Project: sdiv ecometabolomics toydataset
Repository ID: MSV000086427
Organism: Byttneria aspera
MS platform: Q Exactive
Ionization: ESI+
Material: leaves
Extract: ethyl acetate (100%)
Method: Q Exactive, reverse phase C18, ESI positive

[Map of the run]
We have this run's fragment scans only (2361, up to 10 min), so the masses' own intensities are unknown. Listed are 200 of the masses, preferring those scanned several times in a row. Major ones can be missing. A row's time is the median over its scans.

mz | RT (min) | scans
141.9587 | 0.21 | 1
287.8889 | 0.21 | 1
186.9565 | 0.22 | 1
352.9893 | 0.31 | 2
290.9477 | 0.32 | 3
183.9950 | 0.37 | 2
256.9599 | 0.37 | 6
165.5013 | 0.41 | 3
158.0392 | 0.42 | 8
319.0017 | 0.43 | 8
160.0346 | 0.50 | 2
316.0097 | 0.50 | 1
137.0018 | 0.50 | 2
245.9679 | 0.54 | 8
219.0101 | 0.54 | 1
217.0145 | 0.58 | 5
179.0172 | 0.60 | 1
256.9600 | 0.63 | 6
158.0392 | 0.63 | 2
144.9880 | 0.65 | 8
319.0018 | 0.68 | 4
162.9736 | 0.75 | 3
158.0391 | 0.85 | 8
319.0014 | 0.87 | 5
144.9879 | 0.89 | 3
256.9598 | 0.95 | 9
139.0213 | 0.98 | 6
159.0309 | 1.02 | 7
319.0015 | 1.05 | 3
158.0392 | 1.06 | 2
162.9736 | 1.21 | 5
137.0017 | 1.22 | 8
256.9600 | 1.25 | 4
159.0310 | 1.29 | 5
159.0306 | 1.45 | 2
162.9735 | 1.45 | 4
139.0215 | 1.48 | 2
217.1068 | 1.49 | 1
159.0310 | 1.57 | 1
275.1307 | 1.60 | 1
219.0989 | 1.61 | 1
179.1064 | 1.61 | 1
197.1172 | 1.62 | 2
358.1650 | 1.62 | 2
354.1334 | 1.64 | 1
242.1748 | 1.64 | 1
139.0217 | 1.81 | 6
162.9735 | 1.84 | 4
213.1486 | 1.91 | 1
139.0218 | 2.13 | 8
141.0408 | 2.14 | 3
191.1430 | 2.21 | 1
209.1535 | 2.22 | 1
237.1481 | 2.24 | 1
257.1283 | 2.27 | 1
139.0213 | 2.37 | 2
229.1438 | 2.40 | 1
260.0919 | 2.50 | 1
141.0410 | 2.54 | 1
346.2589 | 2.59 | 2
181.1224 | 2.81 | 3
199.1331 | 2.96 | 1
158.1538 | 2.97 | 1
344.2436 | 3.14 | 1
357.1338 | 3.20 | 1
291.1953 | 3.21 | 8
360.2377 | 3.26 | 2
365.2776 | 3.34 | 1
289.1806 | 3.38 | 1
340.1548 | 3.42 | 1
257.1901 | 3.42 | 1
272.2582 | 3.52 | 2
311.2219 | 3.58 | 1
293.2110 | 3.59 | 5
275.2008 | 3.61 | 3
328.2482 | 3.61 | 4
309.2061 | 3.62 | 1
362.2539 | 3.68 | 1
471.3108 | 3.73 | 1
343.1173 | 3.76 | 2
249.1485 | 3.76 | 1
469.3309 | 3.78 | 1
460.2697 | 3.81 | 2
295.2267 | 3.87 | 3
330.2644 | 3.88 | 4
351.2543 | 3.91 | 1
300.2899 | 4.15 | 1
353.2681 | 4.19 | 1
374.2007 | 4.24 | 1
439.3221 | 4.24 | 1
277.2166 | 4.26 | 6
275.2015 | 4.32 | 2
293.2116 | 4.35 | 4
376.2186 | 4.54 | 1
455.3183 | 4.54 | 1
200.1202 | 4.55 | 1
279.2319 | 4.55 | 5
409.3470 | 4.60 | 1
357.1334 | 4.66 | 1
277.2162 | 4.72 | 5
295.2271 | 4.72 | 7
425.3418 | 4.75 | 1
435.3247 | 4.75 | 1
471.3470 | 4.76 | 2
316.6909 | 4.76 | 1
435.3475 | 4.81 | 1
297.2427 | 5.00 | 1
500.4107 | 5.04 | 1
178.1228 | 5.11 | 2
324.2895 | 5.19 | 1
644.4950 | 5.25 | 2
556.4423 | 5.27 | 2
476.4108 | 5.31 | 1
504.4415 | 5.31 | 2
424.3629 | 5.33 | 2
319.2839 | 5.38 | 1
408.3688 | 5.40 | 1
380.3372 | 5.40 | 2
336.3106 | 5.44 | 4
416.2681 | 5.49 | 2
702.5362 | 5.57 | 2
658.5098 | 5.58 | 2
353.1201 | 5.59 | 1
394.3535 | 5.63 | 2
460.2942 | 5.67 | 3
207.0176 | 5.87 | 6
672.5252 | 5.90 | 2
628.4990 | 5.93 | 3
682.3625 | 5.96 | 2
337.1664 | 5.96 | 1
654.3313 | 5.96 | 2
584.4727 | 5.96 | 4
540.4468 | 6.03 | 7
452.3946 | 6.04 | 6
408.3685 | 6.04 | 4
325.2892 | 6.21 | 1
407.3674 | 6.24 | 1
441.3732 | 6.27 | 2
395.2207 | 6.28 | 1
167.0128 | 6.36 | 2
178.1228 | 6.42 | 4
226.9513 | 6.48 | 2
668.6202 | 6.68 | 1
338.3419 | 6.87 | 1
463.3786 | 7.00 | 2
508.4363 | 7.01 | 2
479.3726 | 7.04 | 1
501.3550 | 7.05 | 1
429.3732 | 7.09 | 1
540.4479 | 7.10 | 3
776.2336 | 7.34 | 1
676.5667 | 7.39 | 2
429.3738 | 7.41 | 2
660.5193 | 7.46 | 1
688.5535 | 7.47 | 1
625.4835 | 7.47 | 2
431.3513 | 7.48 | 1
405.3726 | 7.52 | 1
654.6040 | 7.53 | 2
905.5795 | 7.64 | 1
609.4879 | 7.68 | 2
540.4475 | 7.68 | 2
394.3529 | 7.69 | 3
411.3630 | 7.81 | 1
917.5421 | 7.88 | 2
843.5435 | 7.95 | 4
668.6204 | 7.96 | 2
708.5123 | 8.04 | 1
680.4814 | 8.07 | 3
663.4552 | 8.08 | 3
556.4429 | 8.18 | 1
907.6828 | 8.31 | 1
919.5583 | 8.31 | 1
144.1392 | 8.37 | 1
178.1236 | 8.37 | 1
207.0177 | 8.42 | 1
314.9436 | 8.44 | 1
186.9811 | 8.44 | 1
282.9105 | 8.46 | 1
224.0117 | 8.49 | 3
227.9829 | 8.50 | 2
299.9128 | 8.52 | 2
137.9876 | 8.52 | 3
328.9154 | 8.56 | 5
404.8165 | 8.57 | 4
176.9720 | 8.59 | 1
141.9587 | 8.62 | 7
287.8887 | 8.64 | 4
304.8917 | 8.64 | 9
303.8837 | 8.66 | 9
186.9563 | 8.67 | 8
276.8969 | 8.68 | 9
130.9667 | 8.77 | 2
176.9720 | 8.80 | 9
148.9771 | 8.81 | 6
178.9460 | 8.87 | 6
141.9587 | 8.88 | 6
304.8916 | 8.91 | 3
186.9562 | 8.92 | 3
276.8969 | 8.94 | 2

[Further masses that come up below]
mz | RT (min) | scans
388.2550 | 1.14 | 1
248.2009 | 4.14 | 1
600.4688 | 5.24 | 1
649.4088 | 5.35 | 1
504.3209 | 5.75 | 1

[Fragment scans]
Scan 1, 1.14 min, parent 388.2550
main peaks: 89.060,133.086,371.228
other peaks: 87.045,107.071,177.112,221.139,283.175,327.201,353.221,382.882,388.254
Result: Best structure, with high confidence: Octaethylene glycol, OCCOCCOCCOCCOCCOCCOCCOCCO (C16H34O9, [M+NH4]+). (p = 0.92).
Peak assignments:
  87.045 = C4H7O2+
  89.060 = C4H9O2+ (piece *CCOCCO)
  133.086 = C6H13O3+ (piece *CCOCCOCCO)
  177.112 = C8H17O4+ (piece *CCOCCOCCOCCO)
  371.228 = C16H35O9+ (loss of NH3)
  388.254 = precursor
Candidates for C16H34O9 [M+NH4]+, with the chance of each:
  Octaethylene glycol, OCCOCCOCCOCCOCCOCCOCCOCCO 0.92
  other 0.08

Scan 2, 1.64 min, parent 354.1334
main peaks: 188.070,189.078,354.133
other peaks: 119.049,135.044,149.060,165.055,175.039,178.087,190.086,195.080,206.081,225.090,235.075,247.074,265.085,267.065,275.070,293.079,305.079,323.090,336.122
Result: C20H19NO5, seen as [M+H]+. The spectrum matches Protopine, CN1CCc2cc3c(cc2C(=O)Cc2ccc4c(c2C1)OCO4)OCO3 (MSI level 2).
Peak assignments:
  135.044 = C8H7O2+
  149.060 = C9H9O2+
  165.055 = C9H9O3+
  175.039 = C10H7O3+
  178.087 = C10H12NO2+
  188.070 = C11H10NO2+
  189.078 = C11H11NO2+•
  190.086 = C11H12NO2+
  206.081 = C11H12NO3+
  265.085 = C17H13O3+ (loss of C3H7NO2)
  267.065 = C16H11O4+ (loss of C4H9NO)
  275.070 = C18H11O3+
  323.090 = C19H15O5+ (loss of CH5N)
  336.122 = C20H18NO4+ (loss of H2O)
  354.133 = precursor

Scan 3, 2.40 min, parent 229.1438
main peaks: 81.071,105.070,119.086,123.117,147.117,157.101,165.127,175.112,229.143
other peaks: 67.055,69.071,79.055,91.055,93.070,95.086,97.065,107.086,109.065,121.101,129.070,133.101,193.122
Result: Lipid FA 12:2;O2 (C12H20O4, [M+H]+), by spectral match.
Peak assignments:
  67.055 = C5H7+
  69.071 = C5H9+
  79.055 = C6H7+
  81.071 = C6H9+
  91.055 = C7H7+
  93.070 = C7H9+
  95.086 = C7H11+
  97.065 = C6H9O+
  105.070 = C8H9+
  107.086 = C8H11+
  109.065 = C7H9O+
  119.086 = C9H11+
  121.101 = C9H13+
  123.117 = C9H15+
  129.070 = C10H9+
  133.101 = C10H13+
  147.117 = C11H15+
  157.101 = C12H13+
  165.127 = C11H17O+ (loss of CH2O2 + H2O)
  175.112 = C12H15O+ (loss of 3 H2O)
  193.122 = C12H17O2+ (loss of 2 H2O)
  229.143 = precursor

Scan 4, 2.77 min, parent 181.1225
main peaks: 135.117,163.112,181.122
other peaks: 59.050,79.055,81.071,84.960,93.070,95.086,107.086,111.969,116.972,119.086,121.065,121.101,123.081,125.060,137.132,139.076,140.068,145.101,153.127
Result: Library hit: Dihydroactinidiolide; C11H16O2; [M+H]+; CC1(C)CCCC2(C)OC(=O)C=C12.
Peak assignments:
  59.050 = C3H7O+
  79.055 = C6H7+
  81.071 = C6H9+
  93.070 = C7H9+ (loss of C4H8O2)
  95.086 = C7H11+ (loss of C4H6O2)
  107.086 = C8H11+ (loss of C3H6O2)
  119.086 = C9H11+ (loss of C2H6O2)
  121.065 = C8H9O+ (loss of C3H8O)
  121.101 = C9H13+ (loss of C2H4O2)
  123.081 = C8H11O+ (loss of C3H6O)
  125.060 = C7H9O2+ (loss of C4H8)
  135.117 = C10H15+ (loss of CH2O2)
  137.132 = C10H17+ (loss of CO2)
  139.076 = C8H11O2+ (loss of C3H6)
  145.101 = C11H13+ (loss of 2 H2O)
  153.127 = C10H17O+ (loss of CO)
  163.112 = C11H15O+ (loss of H2O)
  181.122 = precursor

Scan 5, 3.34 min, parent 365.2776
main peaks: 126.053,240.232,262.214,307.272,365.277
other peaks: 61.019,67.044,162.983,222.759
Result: Lauramidopropyl betaine, CCCCCCCCCCCC(=O)NCCC[N+](C)(C)CC(=O)[O-] or a close isomer (C19H38N2O3, [M+Na]+). (p = 0.94).
Peak assignments:
  126.053 = C4H9NNaO2+
  240.232 = C15H30NO+
  262.214 = C15H29NNaO+
  307.272 = C17H36N2NaO+ (loss of C2H2O2)
  365.277 = precursor

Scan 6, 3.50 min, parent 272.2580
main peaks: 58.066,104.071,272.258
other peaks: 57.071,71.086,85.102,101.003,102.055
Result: Likely 2-(Dodecyldimethylammonio)acetate, CCCCCCCCCCCC[N+](C)(C)CC(=O)[O-] or a close isomer (C16H33NO2, [M+H]+). (p = 0.82). Class: Carboxylic acids and derivatives.
Peak assignments:
  57.071 = C4H9+
  58.066 = C3H8N+
  71.086 = C5H11+
  85.102 = C6H13+
  104.071 = C4H10NO2+
  272.258 = precursor

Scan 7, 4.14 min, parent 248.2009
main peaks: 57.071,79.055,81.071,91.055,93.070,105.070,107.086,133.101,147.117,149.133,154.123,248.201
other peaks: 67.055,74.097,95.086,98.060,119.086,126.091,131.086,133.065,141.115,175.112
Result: Likely the lipid FA 12:4 amide of isobutylamine (C16H25NO, [M+H]+). (p = 0.73).
Peak assignments:
  57.071 = C4H9+
  67.055 = C5H7+
  74.097 = C4H12N+
  79.055 = C6H7+
  81.071 = C6H9+
  91.055 = C7H7+
  93.070 = C7H9+
  95.086 = C7H11+
  98.060 = C5H8NO+
  105.070 = C8H9+
  107.086 = C8H11+
  119.086 = C9H11+
  126.091 = C7H12NO+
  131.086 = C10H11+
  133.065 = C9H9O+
  133.101 = C10H13+
  147.117 = C11H15+
  149.133 = C11H17+ (loss of C5H9NO)
  154.123 = C9H16NO+ (loss of C7H10)
  175.112 = C12H15O+ (loss of C4H11N)
  248.201 = precursor

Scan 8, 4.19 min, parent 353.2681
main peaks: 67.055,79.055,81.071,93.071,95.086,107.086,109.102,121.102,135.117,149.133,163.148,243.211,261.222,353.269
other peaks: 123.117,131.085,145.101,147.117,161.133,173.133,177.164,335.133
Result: Tentatively the lipid MG 18:3 (C21H36O4, [M+H]+). (p = 0.51).
Peak assignments:
  67.055 = C5H7+
  79.055 = C6H7+
  81.071 = C6H9+
  93.071 = C7H9+
  95.086 = C7H11+
  107.086 = C8H11+
  109.102 = C8H13+
  121.102 = C9H13+
  123.117 = C9H15+
  131.085 = C10H11+
  135.117 = C10H15+
  145.101 = C11H13+
  147.117 = C11H15+
  149.133 = C11H17+
  161.133 = C12H17+
  163.148 = C12H19+
  173.133 = C13H17+
  177.164 = C13H21+
  243.211 = C18H27+
  261.222 = C18H29O+ (loss of C3H8O3)
  353.269 = precursor

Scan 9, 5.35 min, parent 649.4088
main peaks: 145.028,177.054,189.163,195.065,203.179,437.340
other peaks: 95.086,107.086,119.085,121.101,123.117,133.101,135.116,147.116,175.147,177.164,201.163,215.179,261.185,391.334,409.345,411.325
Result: Tentatively Eucalyptolic acid, COc1cc(C=CC(=O)OC2C(O)CC3(C)C(CCC4(C)C3CC=C3C5CC(C)(C)CCC5(C(=O)O)CCC34C)C2(C)C)ccc1O or a related isomer (C40H56O7, [M+H]+). (p = 0.52).
Peak assignments:
  95.086 = C7H11+
  107.086 = C8H11+
  119.085 = C9H11+
  121.101 = C9H13+
  123.117 = C9H15+
  133.101 = C10H13+
  135.116 = C10H15+
  145.028 = C9H5O2+
  147.116 = C11H15+
  175.147 = C13H19+
  177.054 = C10H9O3+
  177.164 = C13H21+
  189.163 = C14H21+
  195.065 = C10H11O4+
  201.163 = C15H21+
  203.179 = C15H23+
  215.179 = C16H23+
  261.185 = C17H25O2+
  409.345 = C29H45O+
  411.325 = C28H43O2+
  437.340 = C30H45O2+

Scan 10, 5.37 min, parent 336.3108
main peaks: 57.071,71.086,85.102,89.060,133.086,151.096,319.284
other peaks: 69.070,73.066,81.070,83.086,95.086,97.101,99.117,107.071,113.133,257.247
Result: Likely Triethylene Glycol Monododecyl Ether, CCCCCCCCCCCCOCCOCCOCCO or a close isomer (C18H38O4, [M+NH4]+). (p = 0.79).
Peak assignments:
  57.071 = C4H9+
  71.086 = C5H11+
  85.102 = C6H13+
  107.071 = C4H11O3+
  151.096 = C6H15O4+
  319.284 = C18H39O4+ (loss of NH3)

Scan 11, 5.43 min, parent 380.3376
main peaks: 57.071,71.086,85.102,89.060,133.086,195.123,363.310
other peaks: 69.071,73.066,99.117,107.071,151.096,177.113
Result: Likely 3,6,9,12-Tetraoxatetracosan-1-ol, CCCCCCCCCCCCOCCOCCOCCOCCO or a close isomer (C20H42O5, [M+NH4]+). (p = 0.81). Class: Organooxygen compounds.
Peak assignments:
  57.071 = C4H9+
  71.086 = C5H11+
  85.102 = C6H13+
  151.096 = C6H15O4+
  195.123 = C8H19O5+
  363.310 = C20H43O5+ (loss of NH3)

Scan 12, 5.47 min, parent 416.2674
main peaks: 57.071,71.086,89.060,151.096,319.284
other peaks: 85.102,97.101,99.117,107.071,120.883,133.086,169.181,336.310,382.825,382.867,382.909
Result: Tentatively 2-[2-(2-dodecoxyethoxy)ethoxy]ethyl hydrogen sulfate, CCCCCCCCCCCCOCCOCCOCCOS(=O)(=O)O or a related isomer (C18H38O7S, [M+NH4]+). (p = 0.69). Class: Organic sulfuric acids and derivatives.
Peak assignments:
  57.071 = C4H9+
  71.086 = C5H11+
  85.102 = C6H13+
  89.060 = C4H9O2+
  133.086 = C6H13O3+
  151.096 = C6H15O4+
  319.284 = C18H39O4+ (loss of H3NO3S)

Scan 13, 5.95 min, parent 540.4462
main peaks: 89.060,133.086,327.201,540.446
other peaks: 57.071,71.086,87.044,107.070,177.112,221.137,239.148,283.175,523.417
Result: Tentatively CCCCCCCCCCCCCCOCCOCCOCCOCCOCCOCCOCCO or a related isomer (C28H58O8, [M+NH4]+). (p = 0.61).
Peak assignments:
  327.201 = C14H31O8+
  540.446 = precursor

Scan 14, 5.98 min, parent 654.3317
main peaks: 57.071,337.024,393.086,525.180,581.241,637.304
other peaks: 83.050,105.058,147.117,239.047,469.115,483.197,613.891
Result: [M+NH4]+ of C33H50O8P2; best candidate, uncertain: CC(C)(C)c1ccc(OP2(=O)OCC3(CO2)COP(=O)(Oc2ccc(C(C)(C)C)cc2C(C)(C)C)OC3)c(C(C)(C)C)c1. (p = 0.66). Class: Organic phosphoric acids and derivatives.
Peak assignments:
  57.071 = C4H9+
  83.050 = C5H7O+
  147.117 = C11H15+
  337.024 = C11H15O8P2+
  393.086 = C15H23O8P2+
  525.180 = C25H35O8P2+
  581.241 = C29H43O8P2+ (loss of C4H11N)
  637.304 = C33H51O8P2+ (loss of NH3)
Candidates for C33H50O8P2 [M+NH4]+, with the chance of each:
  CC(C)(C)c1ccc(OP2(=O)OCC3(CO2)COP(=O)(Oc2ccc(C(C)(C)C)cc2C(C)(C)C)OC3)c(C(C)(C)C)c1 0.66
  other 0.34

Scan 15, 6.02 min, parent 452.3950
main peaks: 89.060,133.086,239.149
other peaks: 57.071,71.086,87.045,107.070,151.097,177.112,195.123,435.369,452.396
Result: Likely CCCCCCCCCCCCCCOCCOCCOCCOCCOCCO or a close isomer (C24H50O6, [M+NH4]+). (p = 0.75).
Peak assignments:
  151.097 = C6H15O4+
  195.123 = C8H19O5+
  239.149 = C10H23O6+
  435.369 = C24H51O6+ (loss of NH3)
  452.396 = precursor

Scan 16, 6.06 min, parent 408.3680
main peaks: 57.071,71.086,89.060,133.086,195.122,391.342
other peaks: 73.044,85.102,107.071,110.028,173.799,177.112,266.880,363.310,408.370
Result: Tentatively 2-[2-[2-(2-tetradecoxyethoxy)ethoxy]ethoxy]ethanol, CCCCCCCCCCCCCCOCCOCCOCCOCCO or a related isomer (C22H46O5, [M+NH4]+). (p = 0.69).
Peak assignments:
  57.071 = C4H9+
  71.086 = C5H11+
  85.102 = C6H13+
  107.071 = C4H11O3+
  195.122 = C8H19O5+
  391.342 = C22H47O5+ (loss of NH3)
  408.370 = precursor

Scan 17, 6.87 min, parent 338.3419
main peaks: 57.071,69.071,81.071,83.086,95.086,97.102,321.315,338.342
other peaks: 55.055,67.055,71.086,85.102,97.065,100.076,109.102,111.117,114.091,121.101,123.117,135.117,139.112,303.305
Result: Lipid FA 22:1 amide (C22H43NO, [M+H]+), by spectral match.
Peak assignments:
  55.055 = C4H7+
  57.071 = C4H9+
  67.055 = C5H7+
  69.071 = C5H9+
  71.086 = C5H11+
  81.071 = C6H9+
  83.086 = C6H11+
  85.102 = C6H13+
  95.086 = C7H11+
  97.065 = C6H9O+
  97.102 = C7H13+
  100.076 = C5H10NO+
  109.102 = C8H13+
  111.117 = C8H15+
  114.091 = C6H12NO+
  121.101 = C9H13+
  123.117 = C9H15+
  135.117 = C10H15+
  139.112 = C9H15O+
  303.305 = C22H39+ (loss of H2O + NH3)
  321.315 = C22H41O+ (loss of NH3)
  338.342 = precursor

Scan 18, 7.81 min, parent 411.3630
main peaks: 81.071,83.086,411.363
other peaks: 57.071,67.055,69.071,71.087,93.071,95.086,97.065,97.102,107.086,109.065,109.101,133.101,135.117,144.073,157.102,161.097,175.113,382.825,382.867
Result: [M+H]+ of C29H46O; best candidate, uncertain: Stigmasta-4,22-dien-3-one, CCC(C=CC(C)C1CCC2C3CCC4=CC(=O)CCC4(C)C3CCC12C)C(C)C. (p = 0.54).
Peak assignments:
  57.071 = C4H9+
  67.055 = C5H7+
  69.071 = C5H9+
  71.087 = C5H11+
  81.071 = C6H9+
  83.086 = C6H11+
  93.071 = C7H9+
  95.086 = C7H11+
  97.065 = C6H9O+
  97.102 = C7H13+
  107.086 = C8H11+
  109.065 = C7H9O+
  109.101 = C8H13+
  133.101 = C10H13+
  135.117 = C10H15+
  157.102 = C12H13+
  161.097 = C11H13O+
  175.113 = C12H15O+
  411.363 = precursor
Candidates for C29H46O [M+H]+, with the chance of each:
  Stigmasta-4,22-dien-3-one, CCC(C=CC(C)C1CCC2C3CCC4=CC(=O)CCC4(C)C3CCC12C)C(C)C 0.54
  other 0.46

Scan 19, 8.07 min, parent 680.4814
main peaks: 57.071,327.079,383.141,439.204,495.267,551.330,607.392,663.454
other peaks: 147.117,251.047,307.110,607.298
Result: Likely Tris(2,4-di-tert-butylphenyl)phosphate, CC(C)(C)c1ccc(OP(=O)(Oc2ccc(C(C)(C)C)cc2C(C)(C)C)Oc2ccc(C(C)(C)C)cc2C(C)(C)C)c(C(C)(C)C)c1 (C42H63O4P, [M+NH4]+). (p = 0.84). Class: Organic phosphoric acids and derivatives.
Peak assignments:
  57.071 = C4H9+ (piece *C(C)(C)C)
  327.079 = C18H16O4P+
  383.141 = C22H24O4P+
  439.204 = C26H32O4P+
  495.267 = C30H40O4P+
  551.330 = C34H48O4P+
  607.392 = C38H56O4P+ (loss of C4H11N)
  663.454 = C42H64O4P+ (loss of NH3)
Candidates for C42H63O4P [M+NH4]+, with the chance of each:
  Tris(2,4-di-tert-butylphenyl)phosphate, CC(C)(C)c1ccc(OP(=O)(Oc2ccc(C(C)(C)C)cc2C(C)(C)C)Oc2ccc(C(C)(C)C)cc2C(C)(C)C)c(C(C)(C)C)c1 0.84
  other 0.16

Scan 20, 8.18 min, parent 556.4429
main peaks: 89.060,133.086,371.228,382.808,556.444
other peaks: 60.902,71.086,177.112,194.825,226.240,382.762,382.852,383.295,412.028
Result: Tentatively Octaethylene glycol monododecyl ether, CCCCCCCCCCCCOCCOCCOCCOCCOCCOCCOCCOCCO or a related isomer (C28H58O9, [M+NH4]+). (p = 0.52). Class: Organooxygen compounds.
Peak assignments:
  71.086 = C5H11+
  89.060 = C4H9O2+
  133.086 = C6H13O3+
  177.112 = C8H17O4+
  371.228 = C16H35O9+
  556.444 = precursor
Candidates for C28H58O9 [M+NH4]+, with the chance of each:
  Octaethylene glycol monododecyl ether, CCCCCCCCCCCCOCCOCCOCCOCCOCCOCCOCCOCCO 0.42
  other 0.58

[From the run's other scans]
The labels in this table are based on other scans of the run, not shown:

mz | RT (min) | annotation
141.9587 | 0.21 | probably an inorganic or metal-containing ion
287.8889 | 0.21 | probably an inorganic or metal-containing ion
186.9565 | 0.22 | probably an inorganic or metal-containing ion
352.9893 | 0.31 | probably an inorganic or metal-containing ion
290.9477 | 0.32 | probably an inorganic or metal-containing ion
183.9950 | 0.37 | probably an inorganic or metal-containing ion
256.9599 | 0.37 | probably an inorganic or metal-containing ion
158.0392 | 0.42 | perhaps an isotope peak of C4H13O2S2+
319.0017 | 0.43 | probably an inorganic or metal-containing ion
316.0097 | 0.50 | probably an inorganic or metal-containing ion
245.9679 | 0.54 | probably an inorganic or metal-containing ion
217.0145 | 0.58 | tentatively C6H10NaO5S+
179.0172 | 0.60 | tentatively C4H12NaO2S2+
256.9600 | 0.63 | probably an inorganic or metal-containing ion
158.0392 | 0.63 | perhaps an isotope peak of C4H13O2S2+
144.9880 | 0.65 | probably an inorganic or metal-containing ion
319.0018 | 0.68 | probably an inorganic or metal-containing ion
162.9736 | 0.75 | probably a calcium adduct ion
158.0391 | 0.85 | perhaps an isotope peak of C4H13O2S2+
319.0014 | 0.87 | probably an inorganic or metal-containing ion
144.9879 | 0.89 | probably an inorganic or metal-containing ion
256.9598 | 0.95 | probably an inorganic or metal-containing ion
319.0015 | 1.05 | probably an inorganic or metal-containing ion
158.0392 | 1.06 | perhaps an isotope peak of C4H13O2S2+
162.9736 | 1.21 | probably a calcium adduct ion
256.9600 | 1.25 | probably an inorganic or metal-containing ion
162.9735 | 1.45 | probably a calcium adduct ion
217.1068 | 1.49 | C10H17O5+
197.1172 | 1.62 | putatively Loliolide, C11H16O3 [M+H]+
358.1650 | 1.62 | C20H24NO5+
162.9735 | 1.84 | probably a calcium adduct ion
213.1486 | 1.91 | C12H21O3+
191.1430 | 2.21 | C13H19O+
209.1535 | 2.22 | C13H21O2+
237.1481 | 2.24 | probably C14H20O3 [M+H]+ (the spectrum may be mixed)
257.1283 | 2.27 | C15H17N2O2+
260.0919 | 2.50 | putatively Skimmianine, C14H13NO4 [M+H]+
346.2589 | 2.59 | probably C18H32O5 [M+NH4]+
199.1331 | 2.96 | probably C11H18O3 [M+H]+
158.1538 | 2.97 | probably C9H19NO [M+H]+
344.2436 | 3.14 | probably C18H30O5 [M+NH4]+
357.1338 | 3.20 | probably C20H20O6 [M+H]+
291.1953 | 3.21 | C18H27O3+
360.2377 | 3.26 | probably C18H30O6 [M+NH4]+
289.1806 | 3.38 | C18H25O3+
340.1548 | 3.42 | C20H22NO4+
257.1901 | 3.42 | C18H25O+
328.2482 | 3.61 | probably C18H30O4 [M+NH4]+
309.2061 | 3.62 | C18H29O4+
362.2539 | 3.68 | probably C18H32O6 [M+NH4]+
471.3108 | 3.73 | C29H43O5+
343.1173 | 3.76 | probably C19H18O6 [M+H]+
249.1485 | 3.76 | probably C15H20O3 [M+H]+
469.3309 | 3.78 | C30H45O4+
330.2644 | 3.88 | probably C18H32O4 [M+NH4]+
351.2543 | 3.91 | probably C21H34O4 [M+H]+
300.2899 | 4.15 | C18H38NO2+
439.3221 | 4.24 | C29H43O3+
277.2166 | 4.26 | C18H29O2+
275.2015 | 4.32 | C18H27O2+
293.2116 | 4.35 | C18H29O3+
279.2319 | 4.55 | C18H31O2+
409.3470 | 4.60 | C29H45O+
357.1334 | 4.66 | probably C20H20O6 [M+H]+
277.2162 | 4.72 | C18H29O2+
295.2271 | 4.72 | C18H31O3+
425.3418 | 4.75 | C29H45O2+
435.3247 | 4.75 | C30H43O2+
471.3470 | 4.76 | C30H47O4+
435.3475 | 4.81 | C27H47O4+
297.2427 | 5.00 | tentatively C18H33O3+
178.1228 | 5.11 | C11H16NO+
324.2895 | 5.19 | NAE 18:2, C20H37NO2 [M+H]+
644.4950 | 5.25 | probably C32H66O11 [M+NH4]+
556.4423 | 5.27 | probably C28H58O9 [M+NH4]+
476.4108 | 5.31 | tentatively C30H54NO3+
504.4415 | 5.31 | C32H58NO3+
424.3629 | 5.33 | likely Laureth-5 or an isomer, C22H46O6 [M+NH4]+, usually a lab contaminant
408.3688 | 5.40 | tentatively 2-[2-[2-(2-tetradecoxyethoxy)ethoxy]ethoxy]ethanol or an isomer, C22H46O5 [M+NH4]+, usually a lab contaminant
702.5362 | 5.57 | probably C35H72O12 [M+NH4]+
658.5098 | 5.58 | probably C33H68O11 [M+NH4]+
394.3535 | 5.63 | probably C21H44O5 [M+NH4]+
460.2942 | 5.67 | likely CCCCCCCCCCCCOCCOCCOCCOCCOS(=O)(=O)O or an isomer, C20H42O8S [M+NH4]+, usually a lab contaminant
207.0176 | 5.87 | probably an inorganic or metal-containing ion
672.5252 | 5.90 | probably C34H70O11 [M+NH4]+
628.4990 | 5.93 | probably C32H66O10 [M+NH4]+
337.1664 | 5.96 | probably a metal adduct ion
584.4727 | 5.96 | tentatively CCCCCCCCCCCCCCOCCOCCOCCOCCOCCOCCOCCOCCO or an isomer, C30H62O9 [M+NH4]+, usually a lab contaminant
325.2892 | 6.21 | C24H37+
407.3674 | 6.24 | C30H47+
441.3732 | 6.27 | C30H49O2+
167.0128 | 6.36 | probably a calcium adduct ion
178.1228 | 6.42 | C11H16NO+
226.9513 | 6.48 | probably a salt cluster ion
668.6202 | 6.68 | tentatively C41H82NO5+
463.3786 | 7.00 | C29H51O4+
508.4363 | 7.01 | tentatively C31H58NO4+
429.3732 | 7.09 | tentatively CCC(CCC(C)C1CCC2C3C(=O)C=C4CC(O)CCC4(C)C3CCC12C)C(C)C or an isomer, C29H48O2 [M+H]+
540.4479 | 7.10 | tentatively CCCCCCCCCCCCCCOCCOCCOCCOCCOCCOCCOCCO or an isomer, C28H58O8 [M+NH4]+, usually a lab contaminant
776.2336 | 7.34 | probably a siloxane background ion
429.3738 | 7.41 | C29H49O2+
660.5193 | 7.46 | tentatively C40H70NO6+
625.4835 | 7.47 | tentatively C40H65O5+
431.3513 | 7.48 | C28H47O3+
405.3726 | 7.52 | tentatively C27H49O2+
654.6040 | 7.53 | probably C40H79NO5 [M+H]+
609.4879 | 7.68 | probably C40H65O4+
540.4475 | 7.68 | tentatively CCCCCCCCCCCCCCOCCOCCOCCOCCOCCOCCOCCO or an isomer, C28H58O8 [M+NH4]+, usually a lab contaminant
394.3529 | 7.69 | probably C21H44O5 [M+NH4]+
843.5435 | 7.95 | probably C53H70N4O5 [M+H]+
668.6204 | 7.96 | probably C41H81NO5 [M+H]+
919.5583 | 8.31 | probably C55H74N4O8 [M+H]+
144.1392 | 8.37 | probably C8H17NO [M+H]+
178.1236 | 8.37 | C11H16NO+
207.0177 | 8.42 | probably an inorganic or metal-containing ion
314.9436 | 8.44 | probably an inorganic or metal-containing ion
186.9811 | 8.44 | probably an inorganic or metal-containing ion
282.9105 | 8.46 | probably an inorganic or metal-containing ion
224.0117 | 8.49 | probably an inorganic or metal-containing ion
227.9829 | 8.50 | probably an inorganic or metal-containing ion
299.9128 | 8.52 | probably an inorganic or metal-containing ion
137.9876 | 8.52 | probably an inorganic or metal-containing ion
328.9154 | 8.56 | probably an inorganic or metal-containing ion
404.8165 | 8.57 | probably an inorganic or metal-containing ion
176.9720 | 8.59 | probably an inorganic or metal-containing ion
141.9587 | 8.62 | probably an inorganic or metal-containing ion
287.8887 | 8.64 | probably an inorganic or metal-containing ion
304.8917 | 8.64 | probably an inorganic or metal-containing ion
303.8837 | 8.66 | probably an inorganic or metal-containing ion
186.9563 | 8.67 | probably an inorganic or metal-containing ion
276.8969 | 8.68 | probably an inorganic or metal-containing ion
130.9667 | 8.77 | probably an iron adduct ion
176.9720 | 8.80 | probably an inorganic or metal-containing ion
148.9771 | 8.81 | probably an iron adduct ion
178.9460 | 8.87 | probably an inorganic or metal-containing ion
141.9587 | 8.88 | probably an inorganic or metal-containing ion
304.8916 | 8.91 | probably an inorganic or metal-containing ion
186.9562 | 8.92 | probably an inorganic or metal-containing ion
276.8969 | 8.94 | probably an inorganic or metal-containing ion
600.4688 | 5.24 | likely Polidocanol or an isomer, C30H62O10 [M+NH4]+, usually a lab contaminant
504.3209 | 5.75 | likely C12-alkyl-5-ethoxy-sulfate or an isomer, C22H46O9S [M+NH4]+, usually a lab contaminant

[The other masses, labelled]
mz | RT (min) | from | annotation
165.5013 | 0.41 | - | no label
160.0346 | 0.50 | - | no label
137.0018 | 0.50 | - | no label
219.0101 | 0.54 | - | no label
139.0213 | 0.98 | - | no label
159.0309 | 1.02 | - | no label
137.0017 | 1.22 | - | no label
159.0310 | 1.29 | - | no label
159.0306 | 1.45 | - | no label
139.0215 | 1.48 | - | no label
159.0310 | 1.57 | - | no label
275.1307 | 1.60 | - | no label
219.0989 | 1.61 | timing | probably [M+Na]+ of the molecule that gives 197.1172 (putatively Loliolide)
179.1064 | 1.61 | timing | probably [M+H-H2O]+ of the molecule that gives 197.1172 (putatively Loliolide)
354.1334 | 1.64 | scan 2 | putatively Protopine, C20H19NO5 [M+H]+
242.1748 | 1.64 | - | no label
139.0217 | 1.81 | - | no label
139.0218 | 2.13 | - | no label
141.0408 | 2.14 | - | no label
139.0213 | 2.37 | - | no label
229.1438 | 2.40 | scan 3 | putatively FA 12:2;O2, C12H20O4 [M+H]+
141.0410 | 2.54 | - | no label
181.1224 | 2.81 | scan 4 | putatively Dihydroactinidiolide, C11H16O2 [M+H]+
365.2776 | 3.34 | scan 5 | Lauramidopropyl betaine or an isomer, C19H38N2O3 [M+Na]+, usually a lab contaminant
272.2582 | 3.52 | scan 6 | likely 2-(Dodecyldimethylammonio)acetate or an isomer, C16H33NO2 [M+H]+, usually a lab contaminant
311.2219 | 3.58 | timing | probably [M+H]+ of the molecule that gives 328.2482 (C18H30O4)
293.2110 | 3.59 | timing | probably [M+H-H2O]+ of the molecule that gives 328.2482 (C18H30O4)
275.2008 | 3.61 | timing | probably [M+H-2H2O]+ of the molecule that gives 328.2482 (C18H30O4)
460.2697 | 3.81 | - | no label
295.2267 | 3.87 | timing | probably [M+H-H2O]+ of the molecule that gives 330.2644 (C18H32O4)
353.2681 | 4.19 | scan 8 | tentatively MG 18:3, C21H36O4 [M+H]+
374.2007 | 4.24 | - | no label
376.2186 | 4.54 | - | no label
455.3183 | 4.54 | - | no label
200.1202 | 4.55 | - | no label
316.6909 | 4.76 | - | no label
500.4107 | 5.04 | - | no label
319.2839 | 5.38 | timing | probably [M+H]+ of the molecule that gives 336.3106 (likely Triethylene Glycol Monododecyl Ether or an isomer), usually a lab contaminant
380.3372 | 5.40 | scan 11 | likely 3,6,9,12-Tetraoxatetracosan-1-ol or an isomer, C20H42O5 [M+NH4]+, usually a lab contaminant
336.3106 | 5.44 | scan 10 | likely Triethylene Glycol Monododecyl Ether or an isomer, C18H38O4 [M+NH4]+, usually a lab contaminant
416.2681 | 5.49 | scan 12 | tentatively 2-[2-(2-dodecoxyethoxy)ethoxy]ethyl hydrogen sulfate or an isomer, C18H38O7S [M+NH4]+, usually a lab contaminant
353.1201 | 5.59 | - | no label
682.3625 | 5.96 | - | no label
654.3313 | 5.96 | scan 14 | tentatively CC(C)(C)c1ccc(OP2(=O)OCC3(CO2)COP(=O)(Oc2ccc(C(C)(C)C)cc2C(C)(C)C)OC3)c(C(C)(C)C)c1, C33H50O8P2 [M+NH4]+, usually a lab contaminant
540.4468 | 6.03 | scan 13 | tentatively CCCCCCCCCCCCCCOCCOCCOCCOCCOCCOCCOCCO or an isomer, C28H58O8 [M+NH4]+, usually a lab contaminant
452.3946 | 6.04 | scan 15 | likely CCCCCCCCCCCCCCOCCOCCOCCOCCOCCO or an isomer, C24H50O6 [M+NH4]+, usually a lab contaminant
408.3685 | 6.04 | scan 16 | tentatively 2-[2-[2-(2-tetradecoxyethoxy)ethoxy]ethoxy]ethanol or an isomer, C22H46O5 [M+NH4]+, usually a lab contaminant
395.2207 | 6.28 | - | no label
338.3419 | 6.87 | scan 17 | putatively FA 22:1 amide, C22H43NO [M+H]+, usually a lab contaminant
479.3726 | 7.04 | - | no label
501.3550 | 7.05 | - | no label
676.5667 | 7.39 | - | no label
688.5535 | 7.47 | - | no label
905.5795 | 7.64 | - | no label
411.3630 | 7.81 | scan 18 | tentatively Stigmasta-4,22-dien-3-one, C29H46O [M+H]+
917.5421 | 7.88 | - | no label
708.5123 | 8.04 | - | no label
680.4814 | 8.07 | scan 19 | likely Tris(2,4-di-tert-butylphenyl)phosphate, C42H63O4P [M+NH4]+, usually a lab contaminant
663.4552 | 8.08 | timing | probably [M+H]+ of the molecule that gives 680.4814 (likely Tris(2,4-di-tert-butylphenyl)phosphate), usually a lab contaminant
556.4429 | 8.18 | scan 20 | tentatively Octaethylene glycol monododecyl ether or an isomer, C28H58O9 [M+NH4]+, usually a lab contaminant
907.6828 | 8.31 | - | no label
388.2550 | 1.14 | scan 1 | Octaethylene glycol, C16H34O9 [M+NH4]+, usually a lab contaminant
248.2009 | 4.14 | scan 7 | likely FA 12:4 amide of isobutylamine, C16H25NO [M+H]+
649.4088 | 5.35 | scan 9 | tentatively Eucalyptolic acid or an isomer, C40H56O7 [M+H]+

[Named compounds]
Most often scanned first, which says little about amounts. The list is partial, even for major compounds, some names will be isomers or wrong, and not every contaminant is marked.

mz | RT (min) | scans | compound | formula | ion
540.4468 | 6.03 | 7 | tentatively CCCCCCCCCCCCCCOCCOCCOCCOCCOCCOCCOCCO or an isomer, usually a lab contaminant | C28H58O8 | [M+NH4]+
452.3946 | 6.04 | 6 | likely CCCCCCCCCCCCCCOCCOCCOCCOCCOCCO or an isomer, usually a lab contaminant | C24H50O6 | [M+NH4]+
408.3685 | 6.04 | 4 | tentatively 2-[2-[2-(2-tetradecoxyethoxy)ethoxy]ethoxy]ethanol or an isomer, usually a lab contaminant | C22H46O5 | [M+NH4]+
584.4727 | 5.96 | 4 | tentatively CCCCCCCCCCCCCCOCCOCCOCCOCCOCCOCCOCCOCCO or an isomer, usually a lab contaminant | C30H62O9 | [M+NH4]+
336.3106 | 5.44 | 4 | likely Triethylene Glycol Monododecyl Ether or an isomer, usually a lab contaminant | C18H38O4 | [M+NH4]+
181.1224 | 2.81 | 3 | putatively Dihydroactinidiolide | C11H16O2 | [M+H]+
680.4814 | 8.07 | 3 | likely Tris(2,4-di-tert-butylphenyl)phosphate, usually a lab contaminant | C42H63O4P | [M+NH4]+
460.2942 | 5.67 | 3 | likely CCCCCCCCCCCCOCCOCCOCCOCCOS(=O)(=O)O or an isomer, usually a lab contaminant | C20H42O8S | [M+NH4]+
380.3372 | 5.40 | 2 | likely 3,6,9,12-Tetraoxatetracosan-1-ol or an isomer, usually a lab contaminant | C20H42O5 | [M+NH4]+
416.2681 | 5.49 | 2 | tentatively 2-[2-(2-dodecoxyethoxy)ethoxy]ethyl hydrogen sulfate or an isomer, usually a lab contaminant | C18H38O7S | [M+NH4]+
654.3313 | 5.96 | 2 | tentatively CC(C)(C)c1ccc(OP2(=O)OCC3(CO2)COP(=O)(Oc2ccc(C(C)(C)C)cc2C(C)(C)C)OC3)c(C(C)(C)C)c1, usually a lab contaminant | C33H50O8P2 | [M+NH4]+
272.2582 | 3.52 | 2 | likely 2-(Dodecyldimethylammonio)acetate or an isomer, usually a lab contaminant | C16H33NO2 | [M+H]+
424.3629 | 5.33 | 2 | likely Laureth-5 or an isomer, usually a lab contaminant | C22H46O6 | [M+NH4]+
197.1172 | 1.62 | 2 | putatively Loliolide | C11H16O3 | [M+H]+
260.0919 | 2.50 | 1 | putatively Skimmianine | C14H13NO4 | [M+H]+
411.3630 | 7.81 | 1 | tentatively Stigmasta-4,22-dien-3-one | C29H46O | [M+H]+
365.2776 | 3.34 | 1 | Lauramidopropyl betaine or an isomer, usually a lab contaminant | C19H38N2O3 | [M+Na]+
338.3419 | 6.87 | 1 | putatively FA 22:1 amide, usually a lab contaminant | C22H43NO | [M+H]+
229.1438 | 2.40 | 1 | putatively FA 12:2;O2 | C12H20O4 | [M+H]+
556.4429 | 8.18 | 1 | tentatively Octaethylene glycol monododecyl ether or an isomer, usually a lab contaminant | C28H58O9 | [M+NH4]+
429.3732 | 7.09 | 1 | tentatively CCC(CCC(C)C1CCC2C3C(=O)C=C4CC(O)CCC4(C)C3CCC12C)C(C)C or an isomer | C29H48O2 | [M+H]+
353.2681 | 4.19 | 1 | tentatively MG 18:3 | C21H36O4 | [M+H]+
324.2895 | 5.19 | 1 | NAE 18:2 | C20H37NO2 | [M+H]+
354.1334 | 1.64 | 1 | putatively Protopine | C20H19NO5 | [M+H]+
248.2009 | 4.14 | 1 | likely FA 12:4 amide of isobutylamine | C16H25NO | [M+H]+
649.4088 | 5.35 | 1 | tentatively Eucalyptolic acid or an isomer | C40H56O7 | [M+H]+
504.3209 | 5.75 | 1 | likely C12-alkyl-5-ethoxy-sulfate or an isomer, usually a lab contaminant | C22H46O9S | [M+NH4]+
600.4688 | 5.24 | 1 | likely Polidocanol or an isomer, usually a lab contaminant | C30H62O10 | [M+NH4]+
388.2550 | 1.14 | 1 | Octaethylene glycol, usually a lab contaminant | C16H34O9 | [M+NH4]+